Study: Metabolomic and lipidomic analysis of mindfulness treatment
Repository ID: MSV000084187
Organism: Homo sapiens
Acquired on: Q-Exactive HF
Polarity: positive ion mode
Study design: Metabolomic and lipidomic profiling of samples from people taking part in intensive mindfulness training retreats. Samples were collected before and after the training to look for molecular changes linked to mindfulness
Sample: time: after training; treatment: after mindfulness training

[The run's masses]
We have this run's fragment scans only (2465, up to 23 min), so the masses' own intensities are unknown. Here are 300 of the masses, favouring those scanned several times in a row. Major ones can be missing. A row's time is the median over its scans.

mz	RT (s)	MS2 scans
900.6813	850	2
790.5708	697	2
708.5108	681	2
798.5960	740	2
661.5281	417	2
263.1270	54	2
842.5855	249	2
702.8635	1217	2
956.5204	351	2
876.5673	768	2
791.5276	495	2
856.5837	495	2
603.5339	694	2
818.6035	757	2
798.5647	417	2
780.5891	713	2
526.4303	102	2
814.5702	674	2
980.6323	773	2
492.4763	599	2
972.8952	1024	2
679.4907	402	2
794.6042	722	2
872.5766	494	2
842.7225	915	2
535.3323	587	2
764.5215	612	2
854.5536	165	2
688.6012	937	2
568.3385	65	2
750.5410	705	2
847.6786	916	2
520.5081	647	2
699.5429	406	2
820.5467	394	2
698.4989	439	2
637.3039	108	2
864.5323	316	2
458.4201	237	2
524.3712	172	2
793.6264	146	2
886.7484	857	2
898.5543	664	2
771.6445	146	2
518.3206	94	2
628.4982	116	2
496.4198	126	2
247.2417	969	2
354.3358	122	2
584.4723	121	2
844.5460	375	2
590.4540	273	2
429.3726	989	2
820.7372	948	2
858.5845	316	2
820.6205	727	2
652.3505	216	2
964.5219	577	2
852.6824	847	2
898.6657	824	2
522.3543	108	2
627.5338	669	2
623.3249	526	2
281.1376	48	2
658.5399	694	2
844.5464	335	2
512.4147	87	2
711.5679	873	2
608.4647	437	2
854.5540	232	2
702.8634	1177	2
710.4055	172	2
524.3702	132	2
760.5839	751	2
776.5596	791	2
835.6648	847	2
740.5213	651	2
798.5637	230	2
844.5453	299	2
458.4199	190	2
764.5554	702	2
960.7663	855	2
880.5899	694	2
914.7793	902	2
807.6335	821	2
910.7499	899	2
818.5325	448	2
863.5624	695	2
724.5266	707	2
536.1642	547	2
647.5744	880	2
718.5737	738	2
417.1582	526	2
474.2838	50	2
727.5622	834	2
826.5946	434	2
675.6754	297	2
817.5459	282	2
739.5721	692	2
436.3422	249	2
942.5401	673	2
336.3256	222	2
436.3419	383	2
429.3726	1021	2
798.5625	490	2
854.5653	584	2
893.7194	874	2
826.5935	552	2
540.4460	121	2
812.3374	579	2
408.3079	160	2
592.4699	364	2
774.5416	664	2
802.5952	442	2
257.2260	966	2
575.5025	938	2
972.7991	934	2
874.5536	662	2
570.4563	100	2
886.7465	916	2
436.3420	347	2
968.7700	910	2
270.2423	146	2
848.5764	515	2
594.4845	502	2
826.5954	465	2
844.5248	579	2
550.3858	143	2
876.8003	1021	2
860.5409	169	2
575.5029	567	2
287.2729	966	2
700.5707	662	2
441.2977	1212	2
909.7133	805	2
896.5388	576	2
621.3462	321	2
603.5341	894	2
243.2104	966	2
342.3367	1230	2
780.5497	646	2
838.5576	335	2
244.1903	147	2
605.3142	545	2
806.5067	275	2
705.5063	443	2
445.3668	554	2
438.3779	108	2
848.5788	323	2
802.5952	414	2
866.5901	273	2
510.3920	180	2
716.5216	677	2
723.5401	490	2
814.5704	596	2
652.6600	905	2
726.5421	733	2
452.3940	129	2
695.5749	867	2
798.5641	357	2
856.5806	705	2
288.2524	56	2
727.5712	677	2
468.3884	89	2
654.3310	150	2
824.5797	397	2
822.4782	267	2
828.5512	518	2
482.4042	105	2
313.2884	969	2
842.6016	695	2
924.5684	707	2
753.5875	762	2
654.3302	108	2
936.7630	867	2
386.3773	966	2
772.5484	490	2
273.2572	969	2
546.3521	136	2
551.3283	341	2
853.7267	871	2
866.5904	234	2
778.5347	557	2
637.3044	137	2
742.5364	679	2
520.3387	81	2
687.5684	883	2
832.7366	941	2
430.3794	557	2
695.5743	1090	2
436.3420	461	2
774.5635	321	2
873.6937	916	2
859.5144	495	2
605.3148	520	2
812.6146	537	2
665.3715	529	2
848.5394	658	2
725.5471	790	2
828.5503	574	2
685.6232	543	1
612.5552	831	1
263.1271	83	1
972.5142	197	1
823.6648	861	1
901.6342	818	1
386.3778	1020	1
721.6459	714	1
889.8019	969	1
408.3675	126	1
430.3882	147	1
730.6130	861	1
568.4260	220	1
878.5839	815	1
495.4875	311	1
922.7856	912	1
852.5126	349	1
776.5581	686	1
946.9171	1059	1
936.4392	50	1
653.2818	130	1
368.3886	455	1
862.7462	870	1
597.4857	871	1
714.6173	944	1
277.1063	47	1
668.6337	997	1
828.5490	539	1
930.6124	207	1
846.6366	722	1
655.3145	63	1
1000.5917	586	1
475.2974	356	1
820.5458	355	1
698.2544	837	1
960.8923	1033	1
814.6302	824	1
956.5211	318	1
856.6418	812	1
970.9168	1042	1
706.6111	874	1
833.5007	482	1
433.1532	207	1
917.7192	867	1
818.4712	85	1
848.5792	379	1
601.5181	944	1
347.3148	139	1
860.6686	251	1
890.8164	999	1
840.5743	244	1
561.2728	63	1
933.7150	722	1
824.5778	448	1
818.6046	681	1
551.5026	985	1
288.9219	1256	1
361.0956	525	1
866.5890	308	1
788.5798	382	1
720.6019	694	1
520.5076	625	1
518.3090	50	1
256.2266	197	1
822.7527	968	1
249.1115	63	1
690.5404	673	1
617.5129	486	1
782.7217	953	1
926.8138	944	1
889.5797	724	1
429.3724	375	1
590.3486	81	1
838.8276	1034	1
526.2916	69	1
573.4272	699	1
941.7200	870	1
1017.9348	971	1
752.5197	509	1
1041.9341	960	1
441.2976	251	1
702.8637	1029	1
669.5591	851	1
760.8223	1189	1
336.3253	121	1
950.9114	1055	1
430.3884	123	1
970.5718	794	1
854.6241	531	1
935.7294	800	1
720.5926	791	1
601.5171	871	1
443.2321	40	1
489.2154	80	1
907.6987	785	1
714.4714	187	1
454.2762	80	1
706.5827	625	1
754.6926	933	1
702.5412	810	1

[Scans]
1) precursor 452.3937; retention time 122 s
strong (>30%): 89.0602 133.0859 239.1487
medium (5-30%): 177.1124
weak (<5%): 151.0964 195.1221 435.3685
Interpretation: Likely CCCCCCCCCCCCCCOCCOCCOCCOCCOCCO or a close isomer (C24H50O6, [M+NH4]+). Likely class: Organooxygen compounds.
Peaks: 151.0964 C6H15O4+; 239.1487 C10H23O6+

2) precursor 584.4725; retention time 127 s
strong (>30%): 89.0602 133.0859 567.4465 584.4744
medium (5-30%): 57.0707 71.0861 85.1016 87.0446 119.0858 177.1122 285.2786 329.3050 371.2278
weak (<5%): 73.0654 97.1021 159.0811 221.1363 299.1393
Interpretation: Likely CCCCCCCCCCCCCCOCCOCCOCCOCCOCCOCCOCCOCCO or a close isomer (C30H62O9, [M+NH4]+). Likely class: Organooxygen compounds.
Peaks: 57.0707 C4H9+; 71.0861 C5H11+; 85.1016 C6H13+; 87.0446 C4H7O2+; 89.0602 C4H9O2+; 119.0858 C9H11+; 133.0859 C6H13O3+; 177.1122 C8H17O4+; 285.2786 C18H37O2+; 371.2278 C16H35O9+; 567.4465 C30H63O9+ (NH3 lost); 584.4744 C30H66NO9+ precursor

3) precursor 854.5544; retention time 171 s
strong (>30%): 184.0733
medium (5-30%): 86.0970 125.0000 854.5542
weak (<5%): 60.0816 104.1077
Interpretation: A weak lead: PC 38:6;O3, C46H80NO11P, [M+H]+.
Peaks: 86.0970 C5H12N+; 125.0000 C2H6O4P+; 184.0733 C5H15NO4P+; 854.5542 C46H81NO11P+ precursor

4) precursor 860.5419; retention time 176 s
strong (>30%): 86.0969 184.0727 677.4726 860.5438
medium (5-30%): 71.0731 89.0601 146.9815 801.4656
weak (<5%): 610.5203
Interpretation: Likely the lipid PC 38:6;O2 (C46H80NO10P, [M+Na]+).
Peaks: 86.0969 C5H12N+; 146.9815 C2H5NaO4P+; 860.5438 C46H80NNaO10P+ precursor

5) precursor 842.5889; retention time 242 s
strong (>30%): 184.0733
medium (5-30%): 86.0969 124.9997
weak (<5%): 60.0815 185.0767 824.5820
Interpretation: A weak lead: PC 38:4;O2, C46H84NO10P, [M+H]+.
Peaks: 86.0969 C5H12N+; 124.9997 C2H6O4P+; 184.0733 C5H15NO4P+

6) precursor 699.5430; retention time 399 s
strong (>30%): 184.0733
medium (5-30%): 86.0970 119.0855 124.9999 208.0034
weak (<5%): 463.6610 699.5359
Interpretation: Level 3: SM 34:3;O2 | C39H75N2O6P | [M+H]+. Sum composition; the individual chains are not resolved.
Peaks: 86.0970 C5H12N+; 119.0855 C9H11+; 124.9999 C2H6O4P+; 184.0733 C5H15NO4P+

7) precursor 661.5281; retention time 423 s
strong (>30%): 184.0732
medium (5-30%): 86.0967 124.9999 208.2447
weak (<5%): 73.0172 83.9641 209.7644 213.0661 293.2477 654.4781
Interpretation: Fragments are those of a sphingomyelin. Mass fits SM 31:1;O2, C36H73N2O6P, as [M+H]+. Only the total of carbons and double bonds is known.
Peaks: 86.0967 C5H12N+; 124.9999 C2H6O4P+; 184.0732 C5H15NO4P+

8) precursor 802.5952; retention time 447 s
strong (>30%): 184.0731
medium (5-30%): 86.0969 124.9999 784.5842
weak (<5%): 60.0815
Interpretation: [M+H]+ of PC 36:2;O, C44H84NO9P.
Peaks: 86.0969 C5H12N+; 124.9999 C2H6O4P+; 184.0731 C5H15NO4P+; 784.5842 C44H83NO8P+ (H2O lost)

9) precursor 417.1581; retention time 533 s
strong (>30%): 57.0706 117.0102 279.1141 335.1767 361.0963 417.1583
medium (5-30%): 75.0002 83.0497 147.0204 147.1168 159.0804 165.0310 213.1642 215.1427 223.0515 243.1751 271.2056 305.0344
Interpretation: Tentatively CC(C)(C)c1ccc(OP2OCC3(COP(O)OC3)CO2)c(C(C)(C)C)c1 (C19H30O6P2, [M+H]+).
Chance of each structure for C19H30O6P2 [M+H]+: CC(C)(C)c1ccc(OP2OCC3(COP(O)OC3)CO2)c(C(C)(C)C)c1 (0.63); not listed (0.37)
Peaks: 57.0706 C4H9+; 83.0497 C5H7O+; 147.0204 C5H8O3P+; 147.1168 C11H15+; 159.0804 C11H11O+; 213.1642 C16H21+; 215.1427 C15H19O+; 223.0515 C11H12O3P+; 243.1751 C17H23O+; 305.0344 C11H15O6P2+; 335.1767 C19H28O3P+ (H3O3P lost); 361.0963 C15H23O6P2+ (C4H8 lost); 417.1583 C19H31O6P2+ precursor

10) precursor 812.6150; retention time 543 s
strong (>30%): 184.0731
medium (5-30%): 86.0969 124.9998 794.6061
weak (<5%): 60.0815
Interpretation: [M+H]+ of PC 38:3, C46H86NO8P (rule-based lipid annotation).
Peaks: 86.0969 C5H12N+; 124.9998 C2H6O4P+; 184.0731 C5H15NO4P+; 794.6061 C46H85NO7P+ (H2O lost)

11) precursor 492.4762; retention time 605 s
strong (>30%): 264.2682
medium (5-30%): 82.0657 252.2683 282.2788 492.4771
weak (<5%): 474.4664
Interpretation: Lipid: Cer 18:1;O2/14:0 (C32H63NO3, [M+H-H2O]+).
Peaks: 82.0657 C5H8N+; 252.2683 C17H34N+; 264.2682 C18H34N+; 282.2788 C18H36NO+; 492.4771 C32H62NO2+ precursor

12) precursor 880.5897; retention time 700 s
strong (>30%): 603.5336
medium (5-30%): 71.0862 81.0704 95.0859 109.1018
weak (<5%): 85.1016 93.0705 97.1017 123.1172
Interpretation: Level 3: PI 36:2 | C45H83O13P | [M+NH4]+. Sum composition; the individual chains are not resolved.
Peaks: 71.0862 C5H11+; 81.0704 C6H9+; 95.0859 C7H11+; 109.1018 C8H13+

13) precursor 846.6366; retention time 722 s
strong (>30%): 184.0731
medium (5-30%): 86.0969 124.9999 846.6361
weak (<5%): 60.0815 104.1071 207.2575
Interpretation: ether phosphatidylcholine; PC O-42:7; C50H88NO7P; [M+H]+.
Peaks: 86.0969 C5H12N+; 124.9999 C2H6O4P+; 184.0731 C5H15NO4P+; 846.6361 C50H89NO7P+ precursor

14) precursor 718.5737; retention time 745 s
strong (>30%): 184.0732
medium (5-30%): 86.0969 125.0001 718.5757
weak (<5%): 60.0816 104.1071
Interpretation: [M+H]+ of PC O-32:1, C40H80NO7P (rule-based lipid annotation).
Peaks: 86.0969 C5H12N+; 125.0001 C2H6O4P+; 184.0732 C5H15NO4P+; 718.5757 C40H81NO7P+ precursor

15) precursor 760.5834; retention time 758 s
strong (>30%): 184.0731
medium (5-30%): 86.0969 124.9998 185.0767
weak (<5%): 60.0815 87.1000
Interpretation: Fragments are those of a phosphatidylcholine. Mass fits PC 34:1, C42H82NO8P, as [M+H]+.
Peaks: 60.0815 C3H10N+; 86.0969 C5H12N+; 124.9998 C2H6O4P+; 184.0731 C5H15NO4P+

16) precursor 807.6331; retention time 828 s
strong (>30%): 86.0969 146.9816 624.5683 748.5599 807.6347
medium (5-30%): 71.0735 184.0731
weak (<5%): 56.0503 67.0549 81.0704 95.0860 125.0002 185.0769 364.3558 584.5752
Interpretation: [M+Na]+ of SM 40:2;O2, C45H89N2O6P.
Peaks: 86.0969 C5H12N+; 146.9816 C2H5NaO4P+; 364.3558 C22H47NNaO+; 584.5752 C38H75NNaO+; 624.5683 C40H75NNaO2+; 807.6347 C45H89N2NaO6P+ precursor

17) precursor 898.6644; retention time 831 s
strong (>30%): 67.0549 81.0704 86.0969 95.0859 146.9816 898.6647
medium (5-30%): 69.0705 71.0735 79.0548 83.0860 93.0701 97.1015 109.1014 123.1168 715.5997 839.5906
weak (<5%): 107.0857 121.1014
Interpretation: Likely the lipid PC O-44:6 (C52H94NO7P, [M+Na]+). This ion alone may not settle the call.
Peaks: 67.0549 C5H7+; 69.0705 C5H9+; 79.0548 C6H7+; 81.0704 C6H9+; 83.0860 C6H11+; 86.0969 C5H12N+; 93.0701 C7H9+; 95.0859 C7H11+; 97.1015 C7H13+; 107.0857 C8H11+; 109.1014 C8H13+; 121.1014 C9H13+; 123.1168 C9H15+; 146.9816 C2H5NaO4P+; 898.6647 C52H94NNaO7P+ precursor

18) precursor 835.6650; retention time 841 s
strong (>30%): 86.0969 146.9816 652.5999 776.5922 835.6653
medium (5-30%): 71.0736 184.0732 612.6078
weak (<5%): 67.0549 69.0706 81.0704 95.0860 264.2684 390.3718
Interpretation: [M+Na]+ of SM 42:2;O2, C47H93N2O6P.
Peaks: 86.0969 C5H12N+; 146.9816 C2H5NaO4P+; 652.5999 C42H79NNaO2+; 776.5922 C44H84NNaO6P+ (C3H9N lost); 835.6653 C47H93N2NaO6P+ precursor

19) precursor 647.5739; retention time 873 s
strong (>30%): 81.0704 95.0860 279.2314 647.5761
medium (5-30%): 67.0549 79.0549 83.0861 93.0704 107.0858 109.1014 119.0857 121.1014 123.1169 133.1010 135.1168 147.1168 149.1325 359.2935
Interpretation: A weak lead: CE 18:3, C45H74O2, [M+H]+.
Peaks: 67.0549 C5H7+; 79.0549 C6H7+; 81.0704 C6H9+; 83.0861 C6H11+; 93.0704 C7H9+; 95.0860 C7H11+; 107.0858 C8H11+; 109.1014 C8H13+; 119.0857 C9H11+; 121.1014 C9H13+; 123.1169 C9H15+; 133.1010 C10H13+; 135.1168 C10H15+; 147.1168 C11H15+; 149.1325 C11H17+; 279.2314 C18H31O2+; 647.5761 C45H75O2+ precursor

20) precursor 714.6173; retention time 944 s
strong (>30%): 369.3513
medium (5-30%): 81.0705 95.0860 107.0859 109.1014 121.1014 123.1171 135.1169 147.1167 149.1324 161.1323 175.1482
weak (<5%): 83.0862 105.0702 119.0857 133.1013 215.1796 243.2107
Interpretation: Fragments are those of a cholesteryl ester. Mass fits CE 22:6, C49H76O2, as [M+NH4]+.
Peaks: 81.0705 C6H9+; 83.0862 C6H11+; 95.0860 C7H11+; 105.0702 C8H9+; 107.0859 C8H11+; 109.1014 C8H13+; 119.0857 C9H11+; 121.1014 C9H13+; 123.1171 C9H15+; 133.1013 C10H13+; 135.1169 C10H15+; 147.1167 C11H15+; 149.1324 C11H17+; 161.1323 C12H17+; 175.1482 C13H19+; 215.1796 C16H23+; 369.3513 C27H45+

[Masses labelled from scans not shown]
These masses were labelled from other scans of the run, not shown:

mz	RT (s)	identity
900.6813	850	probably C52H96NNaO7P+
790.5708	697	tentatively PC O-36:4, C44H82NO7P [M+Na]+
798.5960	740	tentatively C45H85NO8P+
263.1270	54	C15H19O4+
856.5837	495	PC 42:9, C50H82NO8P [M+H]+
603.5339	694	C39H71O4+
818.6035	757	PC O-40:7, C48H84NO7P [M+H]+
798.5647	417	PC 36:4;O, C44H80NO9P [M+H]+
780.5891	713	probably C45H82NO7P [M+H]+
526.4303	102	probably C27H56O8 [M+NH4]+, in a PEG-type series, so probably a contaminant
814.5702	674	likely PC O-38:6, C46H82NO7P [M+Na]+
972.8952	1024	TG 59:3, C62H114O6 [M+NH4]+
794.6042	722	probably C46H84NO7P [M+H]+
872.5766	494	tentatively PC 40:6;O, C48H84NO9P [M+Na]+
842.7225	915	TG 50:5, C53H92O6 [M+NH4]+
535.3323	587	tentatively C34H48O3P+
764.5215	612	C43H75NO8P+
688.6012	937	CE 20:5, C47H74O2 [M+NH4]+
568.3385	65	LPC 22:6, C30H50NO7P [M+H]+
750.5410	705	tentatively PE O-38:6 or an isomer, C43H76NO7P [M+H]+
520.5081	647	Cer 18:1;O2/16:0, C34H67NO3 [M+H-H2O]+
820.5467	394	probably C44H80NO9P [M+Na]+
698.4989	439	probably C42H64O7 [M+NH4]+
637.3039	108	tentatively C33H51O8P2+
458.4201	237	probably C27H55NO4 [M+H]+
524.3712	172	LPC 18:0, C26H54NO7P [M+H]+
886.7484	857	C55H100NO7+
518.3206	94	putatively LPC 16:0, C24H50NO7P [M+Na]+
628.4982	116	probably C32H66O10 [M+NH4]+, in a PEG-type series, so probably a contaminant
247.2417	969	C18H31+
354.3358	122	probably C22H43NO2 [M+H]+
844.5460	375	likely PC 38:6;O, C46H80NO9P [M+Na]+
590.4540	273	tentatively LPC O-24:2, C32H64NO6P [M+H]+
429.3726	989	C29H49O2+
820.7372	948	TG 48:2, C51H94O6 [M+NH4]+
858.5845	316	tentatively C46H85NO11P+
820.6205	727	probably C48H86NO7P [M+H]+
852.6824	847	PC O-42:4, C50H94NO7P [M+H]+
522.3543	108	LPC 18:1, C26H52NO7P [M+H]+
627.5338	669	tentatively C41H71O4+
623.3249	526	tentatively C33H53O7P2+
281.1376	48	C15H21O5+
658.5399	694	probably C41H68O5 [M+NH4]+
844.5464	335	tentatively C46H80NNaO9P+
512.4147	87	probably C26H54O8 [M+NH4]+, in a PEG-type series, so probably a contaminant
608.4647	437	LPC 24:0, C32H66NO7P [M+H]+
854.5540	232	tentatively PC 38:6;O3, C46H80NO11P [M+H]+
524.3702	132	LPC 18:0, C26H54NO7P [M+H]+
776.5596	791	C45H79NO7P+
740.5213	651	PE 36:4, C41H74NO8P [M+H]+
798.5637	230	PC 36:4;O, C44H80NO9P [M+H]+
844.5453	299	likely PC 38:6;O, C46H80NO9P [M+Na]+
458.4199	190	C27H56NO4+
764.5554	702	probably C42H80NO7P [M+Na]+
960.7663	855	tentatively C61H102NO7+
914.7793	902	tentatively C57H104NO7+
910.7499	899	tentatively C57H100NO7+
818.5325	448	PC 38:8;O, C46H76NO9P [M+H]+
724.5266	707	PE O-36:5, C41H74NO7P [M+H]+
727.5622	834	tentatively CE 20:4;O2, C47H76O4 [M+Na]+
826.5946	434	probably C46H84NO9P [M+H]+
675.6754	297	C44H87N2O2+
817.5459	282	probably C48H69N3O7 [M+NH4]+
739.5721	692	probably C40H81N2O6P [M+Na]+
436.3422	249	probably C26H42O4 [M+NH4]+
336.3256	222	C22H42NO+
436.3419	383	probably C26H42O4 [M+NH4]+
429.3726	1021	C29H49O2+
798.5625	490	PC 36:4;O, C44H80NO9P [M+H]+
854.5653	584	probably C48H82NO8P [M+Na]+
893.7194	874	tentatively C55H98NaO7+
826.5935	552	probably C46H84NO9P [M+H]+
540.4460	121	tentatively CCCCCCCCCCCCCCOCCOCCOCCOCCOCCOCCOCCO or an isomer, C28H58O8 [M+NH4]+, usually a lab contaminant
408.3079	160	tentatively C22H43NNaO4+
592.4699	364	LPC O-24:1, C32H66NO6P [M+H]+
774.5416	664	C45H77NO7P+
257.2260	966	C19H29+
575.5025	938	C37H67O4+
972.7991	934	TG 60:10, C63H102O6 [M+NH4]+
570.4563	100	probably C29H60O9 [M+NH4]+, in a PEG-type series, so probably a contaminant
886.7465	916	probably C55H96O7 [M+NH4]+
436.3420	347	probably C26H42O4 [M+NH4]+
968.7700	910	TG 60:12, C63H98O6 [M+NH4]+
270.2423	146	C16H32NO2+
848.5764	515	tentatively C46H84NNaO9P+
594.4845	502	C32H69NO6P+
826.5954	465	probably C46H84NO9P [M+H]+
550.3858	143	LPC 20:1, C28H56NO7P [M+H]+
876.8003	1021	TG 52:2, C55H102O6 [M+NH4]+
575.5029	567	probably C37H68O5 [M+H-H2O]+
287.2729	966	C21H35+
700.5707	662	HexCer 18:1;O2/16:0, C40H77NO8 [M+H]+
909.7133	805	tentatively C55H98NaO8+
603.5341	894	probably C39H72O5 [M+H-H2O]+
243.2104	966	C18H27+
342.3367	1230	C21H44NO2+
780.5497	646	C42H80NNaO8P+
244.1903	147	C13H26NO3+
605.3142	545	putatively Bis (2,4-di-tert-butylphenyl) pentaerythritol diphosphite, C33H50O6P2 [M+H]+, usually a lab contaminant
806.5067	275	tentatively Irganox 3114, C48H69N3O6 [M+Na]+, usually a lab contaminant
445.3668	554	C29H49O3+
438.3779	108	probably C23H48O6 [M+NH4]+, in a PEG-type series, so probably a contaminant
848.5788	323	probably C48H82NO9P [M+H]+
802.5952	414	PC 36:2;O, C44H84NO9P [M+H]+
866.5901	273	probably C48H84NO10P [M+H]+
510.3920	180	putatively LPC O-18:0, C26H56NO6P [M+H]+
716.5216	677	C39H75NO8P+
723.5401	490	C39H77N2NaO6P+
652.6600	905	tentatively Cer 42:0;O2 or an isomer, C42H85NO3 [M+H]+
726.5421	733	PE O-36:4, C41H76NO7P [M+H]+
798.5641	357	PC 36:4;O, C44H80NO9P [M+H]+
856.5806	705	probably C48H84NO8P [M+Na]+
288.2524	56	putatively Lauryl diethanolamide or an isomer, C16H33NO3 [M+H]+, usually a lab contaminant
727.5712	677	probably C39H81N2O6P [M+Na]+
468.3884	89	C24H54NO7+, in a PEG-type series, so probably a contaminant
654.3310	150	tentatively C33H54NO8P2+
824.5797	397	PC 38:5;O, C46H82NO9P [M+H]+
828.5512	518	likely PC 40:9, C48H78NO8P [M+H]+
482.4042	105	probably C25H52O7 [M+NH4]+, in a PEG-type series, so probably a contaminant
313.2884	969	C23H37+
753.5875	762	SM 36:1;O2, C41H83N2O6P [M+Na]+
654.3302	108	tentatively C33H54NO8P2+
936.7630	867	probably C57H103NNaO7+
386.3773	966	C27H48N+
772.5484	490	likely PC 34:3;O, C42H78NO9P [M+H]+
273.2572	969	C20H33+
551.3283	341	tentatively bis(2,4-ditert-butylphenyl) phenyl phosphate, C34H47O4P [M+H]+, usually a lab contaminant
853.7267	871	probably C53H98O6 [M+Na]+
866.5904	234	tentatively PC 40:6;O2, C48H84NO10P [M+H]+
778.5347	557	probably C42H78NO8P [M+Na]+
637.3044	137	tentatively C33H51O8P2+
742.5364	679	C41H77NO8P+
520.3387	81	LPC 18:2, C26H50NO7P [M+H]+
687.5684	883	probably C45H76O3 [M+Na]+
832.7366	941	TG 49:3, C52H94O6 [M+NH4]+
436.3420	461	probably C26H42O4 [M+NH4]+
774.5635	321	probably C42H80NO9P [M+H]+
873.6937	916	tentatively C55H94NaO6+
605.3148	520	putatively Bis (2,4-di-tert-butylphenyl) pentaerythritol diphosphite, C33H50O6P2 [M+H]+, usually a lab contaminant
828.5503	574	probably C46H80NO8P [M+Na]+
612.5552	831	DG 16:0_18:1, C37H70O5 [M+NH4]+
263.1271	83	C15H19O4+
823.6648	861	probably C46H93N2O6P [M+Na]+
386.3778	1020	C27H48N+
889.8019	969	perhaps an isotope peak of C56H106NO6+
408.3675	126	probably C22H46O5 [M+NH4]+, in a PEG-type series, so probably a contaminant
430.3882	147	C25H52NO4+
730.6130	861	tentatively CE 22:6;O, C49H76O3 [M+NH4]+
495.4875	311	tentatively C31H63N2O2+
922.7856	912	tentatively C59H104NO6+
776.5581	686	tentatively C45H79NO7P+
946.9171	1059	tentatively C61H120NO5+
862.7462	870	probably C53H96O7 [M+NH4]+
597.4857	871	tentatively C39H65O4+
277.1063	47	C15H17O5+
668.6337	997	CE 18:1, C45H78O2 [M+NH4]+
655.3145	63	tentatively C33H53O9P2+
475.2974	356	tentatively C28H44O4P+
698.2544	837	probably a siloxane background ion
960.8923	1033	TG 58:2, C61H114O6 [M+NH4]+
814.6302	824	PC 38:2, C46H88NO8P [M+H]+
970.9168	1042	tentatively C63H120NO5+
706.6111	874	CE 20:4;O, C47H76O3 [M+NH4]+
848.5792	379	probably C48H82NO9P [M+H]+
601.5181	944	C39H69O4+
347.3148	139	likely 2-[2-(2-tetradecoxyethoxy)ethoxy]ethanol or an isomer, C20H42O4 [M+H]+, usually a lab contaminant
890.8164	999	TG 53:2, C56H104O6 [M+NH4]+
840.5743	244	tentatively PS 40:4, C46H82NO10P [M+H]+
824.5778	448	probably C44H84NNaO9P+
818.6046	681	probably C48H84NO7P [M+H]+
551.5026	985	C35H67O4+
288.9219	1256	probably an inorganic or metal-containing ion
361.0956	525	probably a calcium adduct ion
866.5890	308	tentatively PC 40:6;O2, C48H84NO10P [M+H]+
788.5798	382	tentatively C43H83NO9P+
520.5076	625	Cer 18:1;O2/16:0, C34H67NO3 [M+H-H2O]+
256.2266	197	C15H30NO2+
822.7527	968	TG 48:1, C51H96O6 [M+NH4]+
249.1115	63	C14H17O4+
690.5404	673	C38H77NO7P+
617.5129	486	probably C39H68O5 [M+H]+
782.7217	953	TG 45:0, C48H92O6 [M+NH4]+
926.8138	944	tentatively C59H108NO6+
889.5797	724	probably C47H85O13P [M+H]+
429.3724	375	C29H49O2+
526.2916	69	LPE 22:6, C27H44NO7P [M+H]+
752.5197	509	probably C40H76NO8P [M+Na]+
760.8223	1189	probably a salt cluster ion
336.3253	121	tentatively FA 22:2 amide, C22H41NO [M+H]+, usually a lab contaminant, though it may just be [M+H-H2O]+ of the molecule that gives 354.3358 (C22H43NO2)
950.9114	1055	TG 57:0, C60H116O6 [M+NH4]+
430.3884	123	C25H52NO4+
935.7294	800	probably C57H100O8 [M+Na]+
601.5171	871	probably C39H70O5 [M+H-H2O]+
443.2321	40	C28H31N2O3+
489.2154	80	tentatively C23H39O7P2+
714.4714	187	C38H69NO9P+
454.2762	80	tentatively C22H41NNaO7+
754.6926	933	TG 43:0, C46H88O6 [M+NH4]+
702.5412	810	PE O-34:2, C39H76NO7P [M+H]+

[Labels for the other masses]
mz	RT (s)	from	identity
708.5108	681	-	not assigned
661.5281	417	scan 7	SM 31:1;O2, C36H73N2O6P [M+H]+
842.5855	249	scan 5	tentatively PC 38:4;O2, C46H84NO10P [M+H]+
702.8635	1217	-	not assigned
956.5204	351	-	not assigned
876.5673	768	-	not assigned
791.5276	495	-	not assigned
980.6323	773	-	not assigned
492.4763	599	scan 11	Cer 18:1;O2/14:0, C32H63NO3 [M+H-H2O]+
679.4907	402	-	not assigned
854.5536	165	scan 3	tentatively PC 38:6;O3, C46H80NO11P [M+H]+
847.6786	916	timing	probably [M+Na]+ of the molecule that gives 842.7225 (TG 50:5)
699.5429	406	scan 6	SM 34:3;O2, C39H75N2O6P [M+H]+
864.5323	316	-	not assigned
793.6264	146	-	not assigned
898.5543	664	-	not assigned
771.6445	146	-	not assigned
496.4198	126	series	probably an ethoxylated polymer, in a series with steps of C2H4O
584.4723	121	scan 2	likely CCCCCCCCCCCCCCOCCOCCOCCOCCOCCOCCOCCOCCO or an isomer, C30H62O9 [M+NH4]+, usually a lab contaminant
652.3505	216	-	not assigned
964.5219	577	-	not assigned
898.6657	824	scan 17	likely PC O-44:6, C52H94NO7P [M+Na]+
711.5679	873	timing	probably [M+Na]+ of the molecule that gives 706.6111 (CE 20:4;O)
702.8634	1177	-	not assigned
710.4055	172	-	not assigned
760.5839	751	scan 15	PC 34:1, C42H82NO8P [M+H]+
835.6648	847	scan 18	SM 42:2;O2, C47H93N2O6P [M+Na]+
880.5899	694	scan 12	PI 36:2, C45H83O13P [M+NH4]+
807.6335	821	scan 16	SM 40:2;O2, C45H89N2O6P [M+Na]+
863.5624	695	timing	probably [M+H]+ of the molecule that gives 880.5899 (PI 36:2)
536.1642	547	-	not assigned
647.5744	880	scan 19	tentatively CE 18:3, C45H74O2 [M+H]+
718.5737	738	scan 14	PC O-32:1, C40H80NO7P [M+H]+
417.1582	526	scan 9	tentatively CC(C)(C)c1ccc(OP2OCC3(COP(O)OC3)CO2)c(C(C)(C)C)c1, C19H30O6P2 [M+H]+, usually a lab contaminant
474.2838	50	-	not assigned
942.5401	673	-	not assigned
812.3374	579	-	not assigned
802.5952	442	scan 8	PC 36:2;O, C44H84NO9P [M+H]+
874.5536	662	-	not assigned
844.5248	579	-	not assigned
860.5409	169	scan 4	likely PC 38:6;O2, C46H80NO10P [M+Na]+
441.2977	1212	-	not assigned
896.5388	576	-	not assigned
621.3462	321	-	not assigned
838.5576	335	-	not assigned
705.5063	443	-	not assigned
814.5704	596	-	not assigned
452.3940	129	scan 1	likely CCCCCCCCCCCCCCOCCOCCOCCOCCOCCO or an isomer, C24H50O6 [M+NH4]+, usually a lab contaminant
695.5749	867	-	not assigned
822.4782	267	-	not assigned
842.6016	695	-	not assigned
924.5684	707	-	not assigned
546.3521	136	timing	probably [M+Na]+ of the molecule that gives 524.3702 (LPC 18:0)
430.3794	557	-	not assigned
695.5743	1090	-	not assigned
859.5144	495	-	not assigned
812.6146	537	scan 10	PC 38:3, C46H86NO8P [M+H]+
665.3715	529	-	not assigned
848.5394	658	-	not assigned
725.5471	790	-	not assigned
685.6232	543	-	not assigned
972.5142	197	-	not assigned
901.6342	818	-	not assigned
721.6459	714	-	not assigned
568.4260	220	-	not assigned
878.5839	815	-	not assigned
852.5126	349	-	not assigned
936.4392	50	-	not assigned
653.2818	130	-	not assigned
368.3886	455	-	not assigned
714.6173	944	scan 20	CE 22:6, C49H76O2 [M+NH4]+
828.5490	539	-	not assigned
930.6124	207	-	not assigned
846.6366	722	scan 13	PC O-42:7, C50H88NO7P [M+H]+
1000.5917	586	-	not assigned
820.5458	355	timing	probably [M+Na]+ of the molecule that gives 798.5641 (PC 36:4;O)
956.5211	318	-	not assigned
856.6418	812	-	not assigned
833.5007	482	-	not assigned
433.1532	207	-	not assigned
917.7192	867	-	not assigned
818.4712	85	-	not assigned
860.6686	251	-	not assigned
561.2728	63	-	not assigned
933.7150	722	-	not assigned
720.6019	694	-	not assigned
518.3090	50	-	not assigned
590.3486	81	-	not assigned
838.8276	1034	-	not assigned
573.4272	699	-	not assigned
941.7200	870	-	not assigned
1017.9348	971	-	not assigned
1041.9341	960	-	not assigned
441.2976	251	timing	probably [M+Na]+ of the molecule that gives 436.3422 (C26H42O4)
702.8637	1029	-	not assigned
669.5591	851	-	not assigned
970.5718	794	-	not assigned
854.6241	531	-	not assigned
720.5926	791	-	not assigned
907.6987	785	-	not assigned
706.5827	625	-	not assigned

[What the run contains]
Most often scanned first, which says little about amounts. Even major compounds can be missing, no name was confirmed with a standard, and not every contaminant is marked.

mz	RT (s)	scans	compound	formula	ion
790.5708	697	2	tentatively PC O-36:4	C44H82NO7P	[M+Na]+
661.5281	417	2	SM 31:1;O2	C36H73N2O6P	[M+H]+
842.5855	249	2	tentatively PC 38:4;O2	C46H84NO10P	[M+H]+
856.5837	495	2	PC 42:9	C50H82NO8P	[M+H]+
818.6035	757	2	PC O-40:7	C48H84NO7P	[M+H]+
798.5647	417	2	PC 36:4;O	C44H80NO9P	[M+H]+
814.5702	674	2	likely PC O-38:6	C46H82NO7P	[M+Na]+
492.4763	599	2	Cer 18:1;O2/14:0	C32H63NO3	[M+H-H2O]+
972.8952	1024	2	TG 59:3	C62H114O6	[M+NH4]+
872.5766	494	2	tentatively PC 40:6;O	C48H84NO9P	[M+Na]+
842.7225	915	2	TG 50:5	C53H92O6	[M+NH4]+
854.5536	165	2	tentatively PC 38:6;O3	C46H80NO11P	[M+H]+
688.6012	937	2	CE 20:5	C47H74O2	[M+NH4]+
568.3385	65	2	LPC 22:6	C30H50NO7P	[M+H]+
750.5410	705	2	tentatively PE O-38:6 or an isomer	C43H76NO7P	[M+H]+
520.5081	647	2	Cer 18:1;O2/16:0	C34H67NO3	[M+H-H2O]+
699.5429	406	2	SM 34:3;O2	C39H75N2O6P	[M+H]+
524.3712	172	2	LPC 18:0	C26H54NO7P	[M+H]+
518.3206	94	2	putatively LPC 16:0	C24H50NO7P	[M+Na]+
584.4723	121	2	likely CCCCCCCCCCCCCCOCCOCCOCCOCCOCCOCCOCCOCCO or an isomer, usually a lab contaminant	C30H62O9	[M+NH4]+
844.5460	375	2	likely PC 38:6;O	C46H80NO9P	[M+Na]+
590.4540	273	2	tentatively LPC O-24:2	C32H64NO6P	[M+H]+
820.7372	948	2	TG 48:2	C51H94O6	[M+NH4]+
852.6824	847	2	PC O-42:4	C50H94NO7P	[M+H]+
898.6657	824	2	likely PC O-44:6	C52H94NO7P	[M+Na]+
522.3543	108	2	LPC 18:1	C26H52NO7P	[M+H]+
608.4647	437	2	LPC 24:0	C32H66NO7P	[M+H]+
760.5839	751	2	PC 34:1	C42H82NO8P	[M+H]+
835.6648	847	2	SM 42:2;O2	C47H93N2O6P	[M+Na]+
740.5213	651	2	PE 36:4	C41H74NO8P	[M+H]+
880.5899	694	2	PI 36:2	C45H83O13P	[M+NH4]+
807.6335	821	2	SM 40:2;O2	C45H89N2O6P	[M+Na]+
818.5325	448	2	PC 38:8;O	C46H76NO9P	[M+H]+
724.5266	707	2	PE O-36:5	C41H74NO7P	[M+H]+
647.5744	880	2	tentatively CE 18:3	C45H74O2	[M+H]+
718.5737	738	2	PC O-32:1	C40H80NO7P	[M+H]+
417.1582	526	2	tentatively CC(C)(C)c1ccc(OP2OCC3(COP(O)OC3)CO2)c(C(C)(C)C)c1, usually a lab contaminant	C19H30O6P2	[M+H]+
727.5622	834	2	tentatively CE 20:4;O2	C47H76O4	[M+Na]+
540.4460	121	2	tentatively CCCCCCCCCCCCCCOCCOCCOCCOCCOCCOCCOCCO or an isomer, usually a lab contaminant	C28H58O8	[M+NH4]+
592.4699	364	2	LPC O-24:1	C32H66NO6P	[M+H]+
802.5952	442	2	PC 36:2;O	C44H84NO9P	[M+H]+
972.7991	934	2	TG 60:10	C63H102O6	[M+NH4]+
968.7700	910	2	TG 60:12	C63H98O6	[M+NH4]+
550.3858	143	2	LPC 20:1	C28H56NO7P	[M+H]+
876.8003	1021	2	TG 52:2	C55H102O6	[M+NH4]+
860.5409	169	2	likely PC 38:6;O2	C46H80NO10P	[M+Na]+
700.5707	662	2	HexCer 18:1;O2/16:0	C40H77NO8	[M+H]+
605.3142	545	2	putatively Bis (2,4-di-tert-butylphenyl) pentaerythritol diphosphite, usually a lab contaminant	C33H50O6P2	[M+H]+
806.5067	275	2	tentatively Irganox 3114, usually a lab contaminant	C48H69N3O6	[M+Na]+
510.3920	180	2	putatively LPC O-18:0	C26H56NO6P	[M+H]+
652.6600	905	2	tentatively Cer 42:0;O2 or an isomer	C42H85NO3	[M+H]+
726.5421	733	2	PE O-36:4	C41H76NO7P	[M+H]+
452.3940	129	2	likely CCCCCCCCCCCCCCOCCOCCOCCOCCOCCO or an isomer, usually a lab contaminant	C24H50O6	[M+NH4]+
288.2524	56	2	putatively Lauryl diethanolamide or an isomer, usually a lab contaminant	C16H33NO3	[M+H]+
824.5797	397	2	PC 38:5;O	C46H82NO9P	[M+H]+
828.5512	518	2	likely PC 40:9	C48H78NO8P	[M+H]+
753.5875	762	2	SM 36:1;O2	C41H83N2O6P	[M+Na]+
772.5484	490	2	likely PC 34:3;O	C42H78NO9P	[M+H]+
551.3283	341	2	tentatively bis(2,4-ditert-butylphenyl) phenyl phosphate, usually a lab contaminant	C34H47O4P	[M+H]+
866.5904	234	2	tentatively PC 40:6;O2	C48H84NO10P	[M+H]+
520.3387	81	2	LPC 18:2	C26H50NO7P	[M+H]+
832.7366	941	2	TG 49:3	C52H94O6	[M+NH4]+
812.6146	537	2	PC 38:3	C46H86NO8P	[M+H]+
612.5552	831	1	DG 16:0_18:1	C37H70O5	[M+NH4]+
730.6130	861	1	tentatively CE 22:6;O	C49H76O3	[M+NH4]+
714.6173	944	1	CE 22:6	C49H76O2	[M+NH4]+
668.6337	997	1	CE 18:1	C45H78O2	[M+NH4]+
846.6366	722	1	PC O-42:7	C50H88NO7P	[M+H]+
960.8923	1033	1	TG 58:2	C61H114O6	[M+NH4]+
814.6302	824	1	PC 38:2	C46H88NO8P	[M+H]+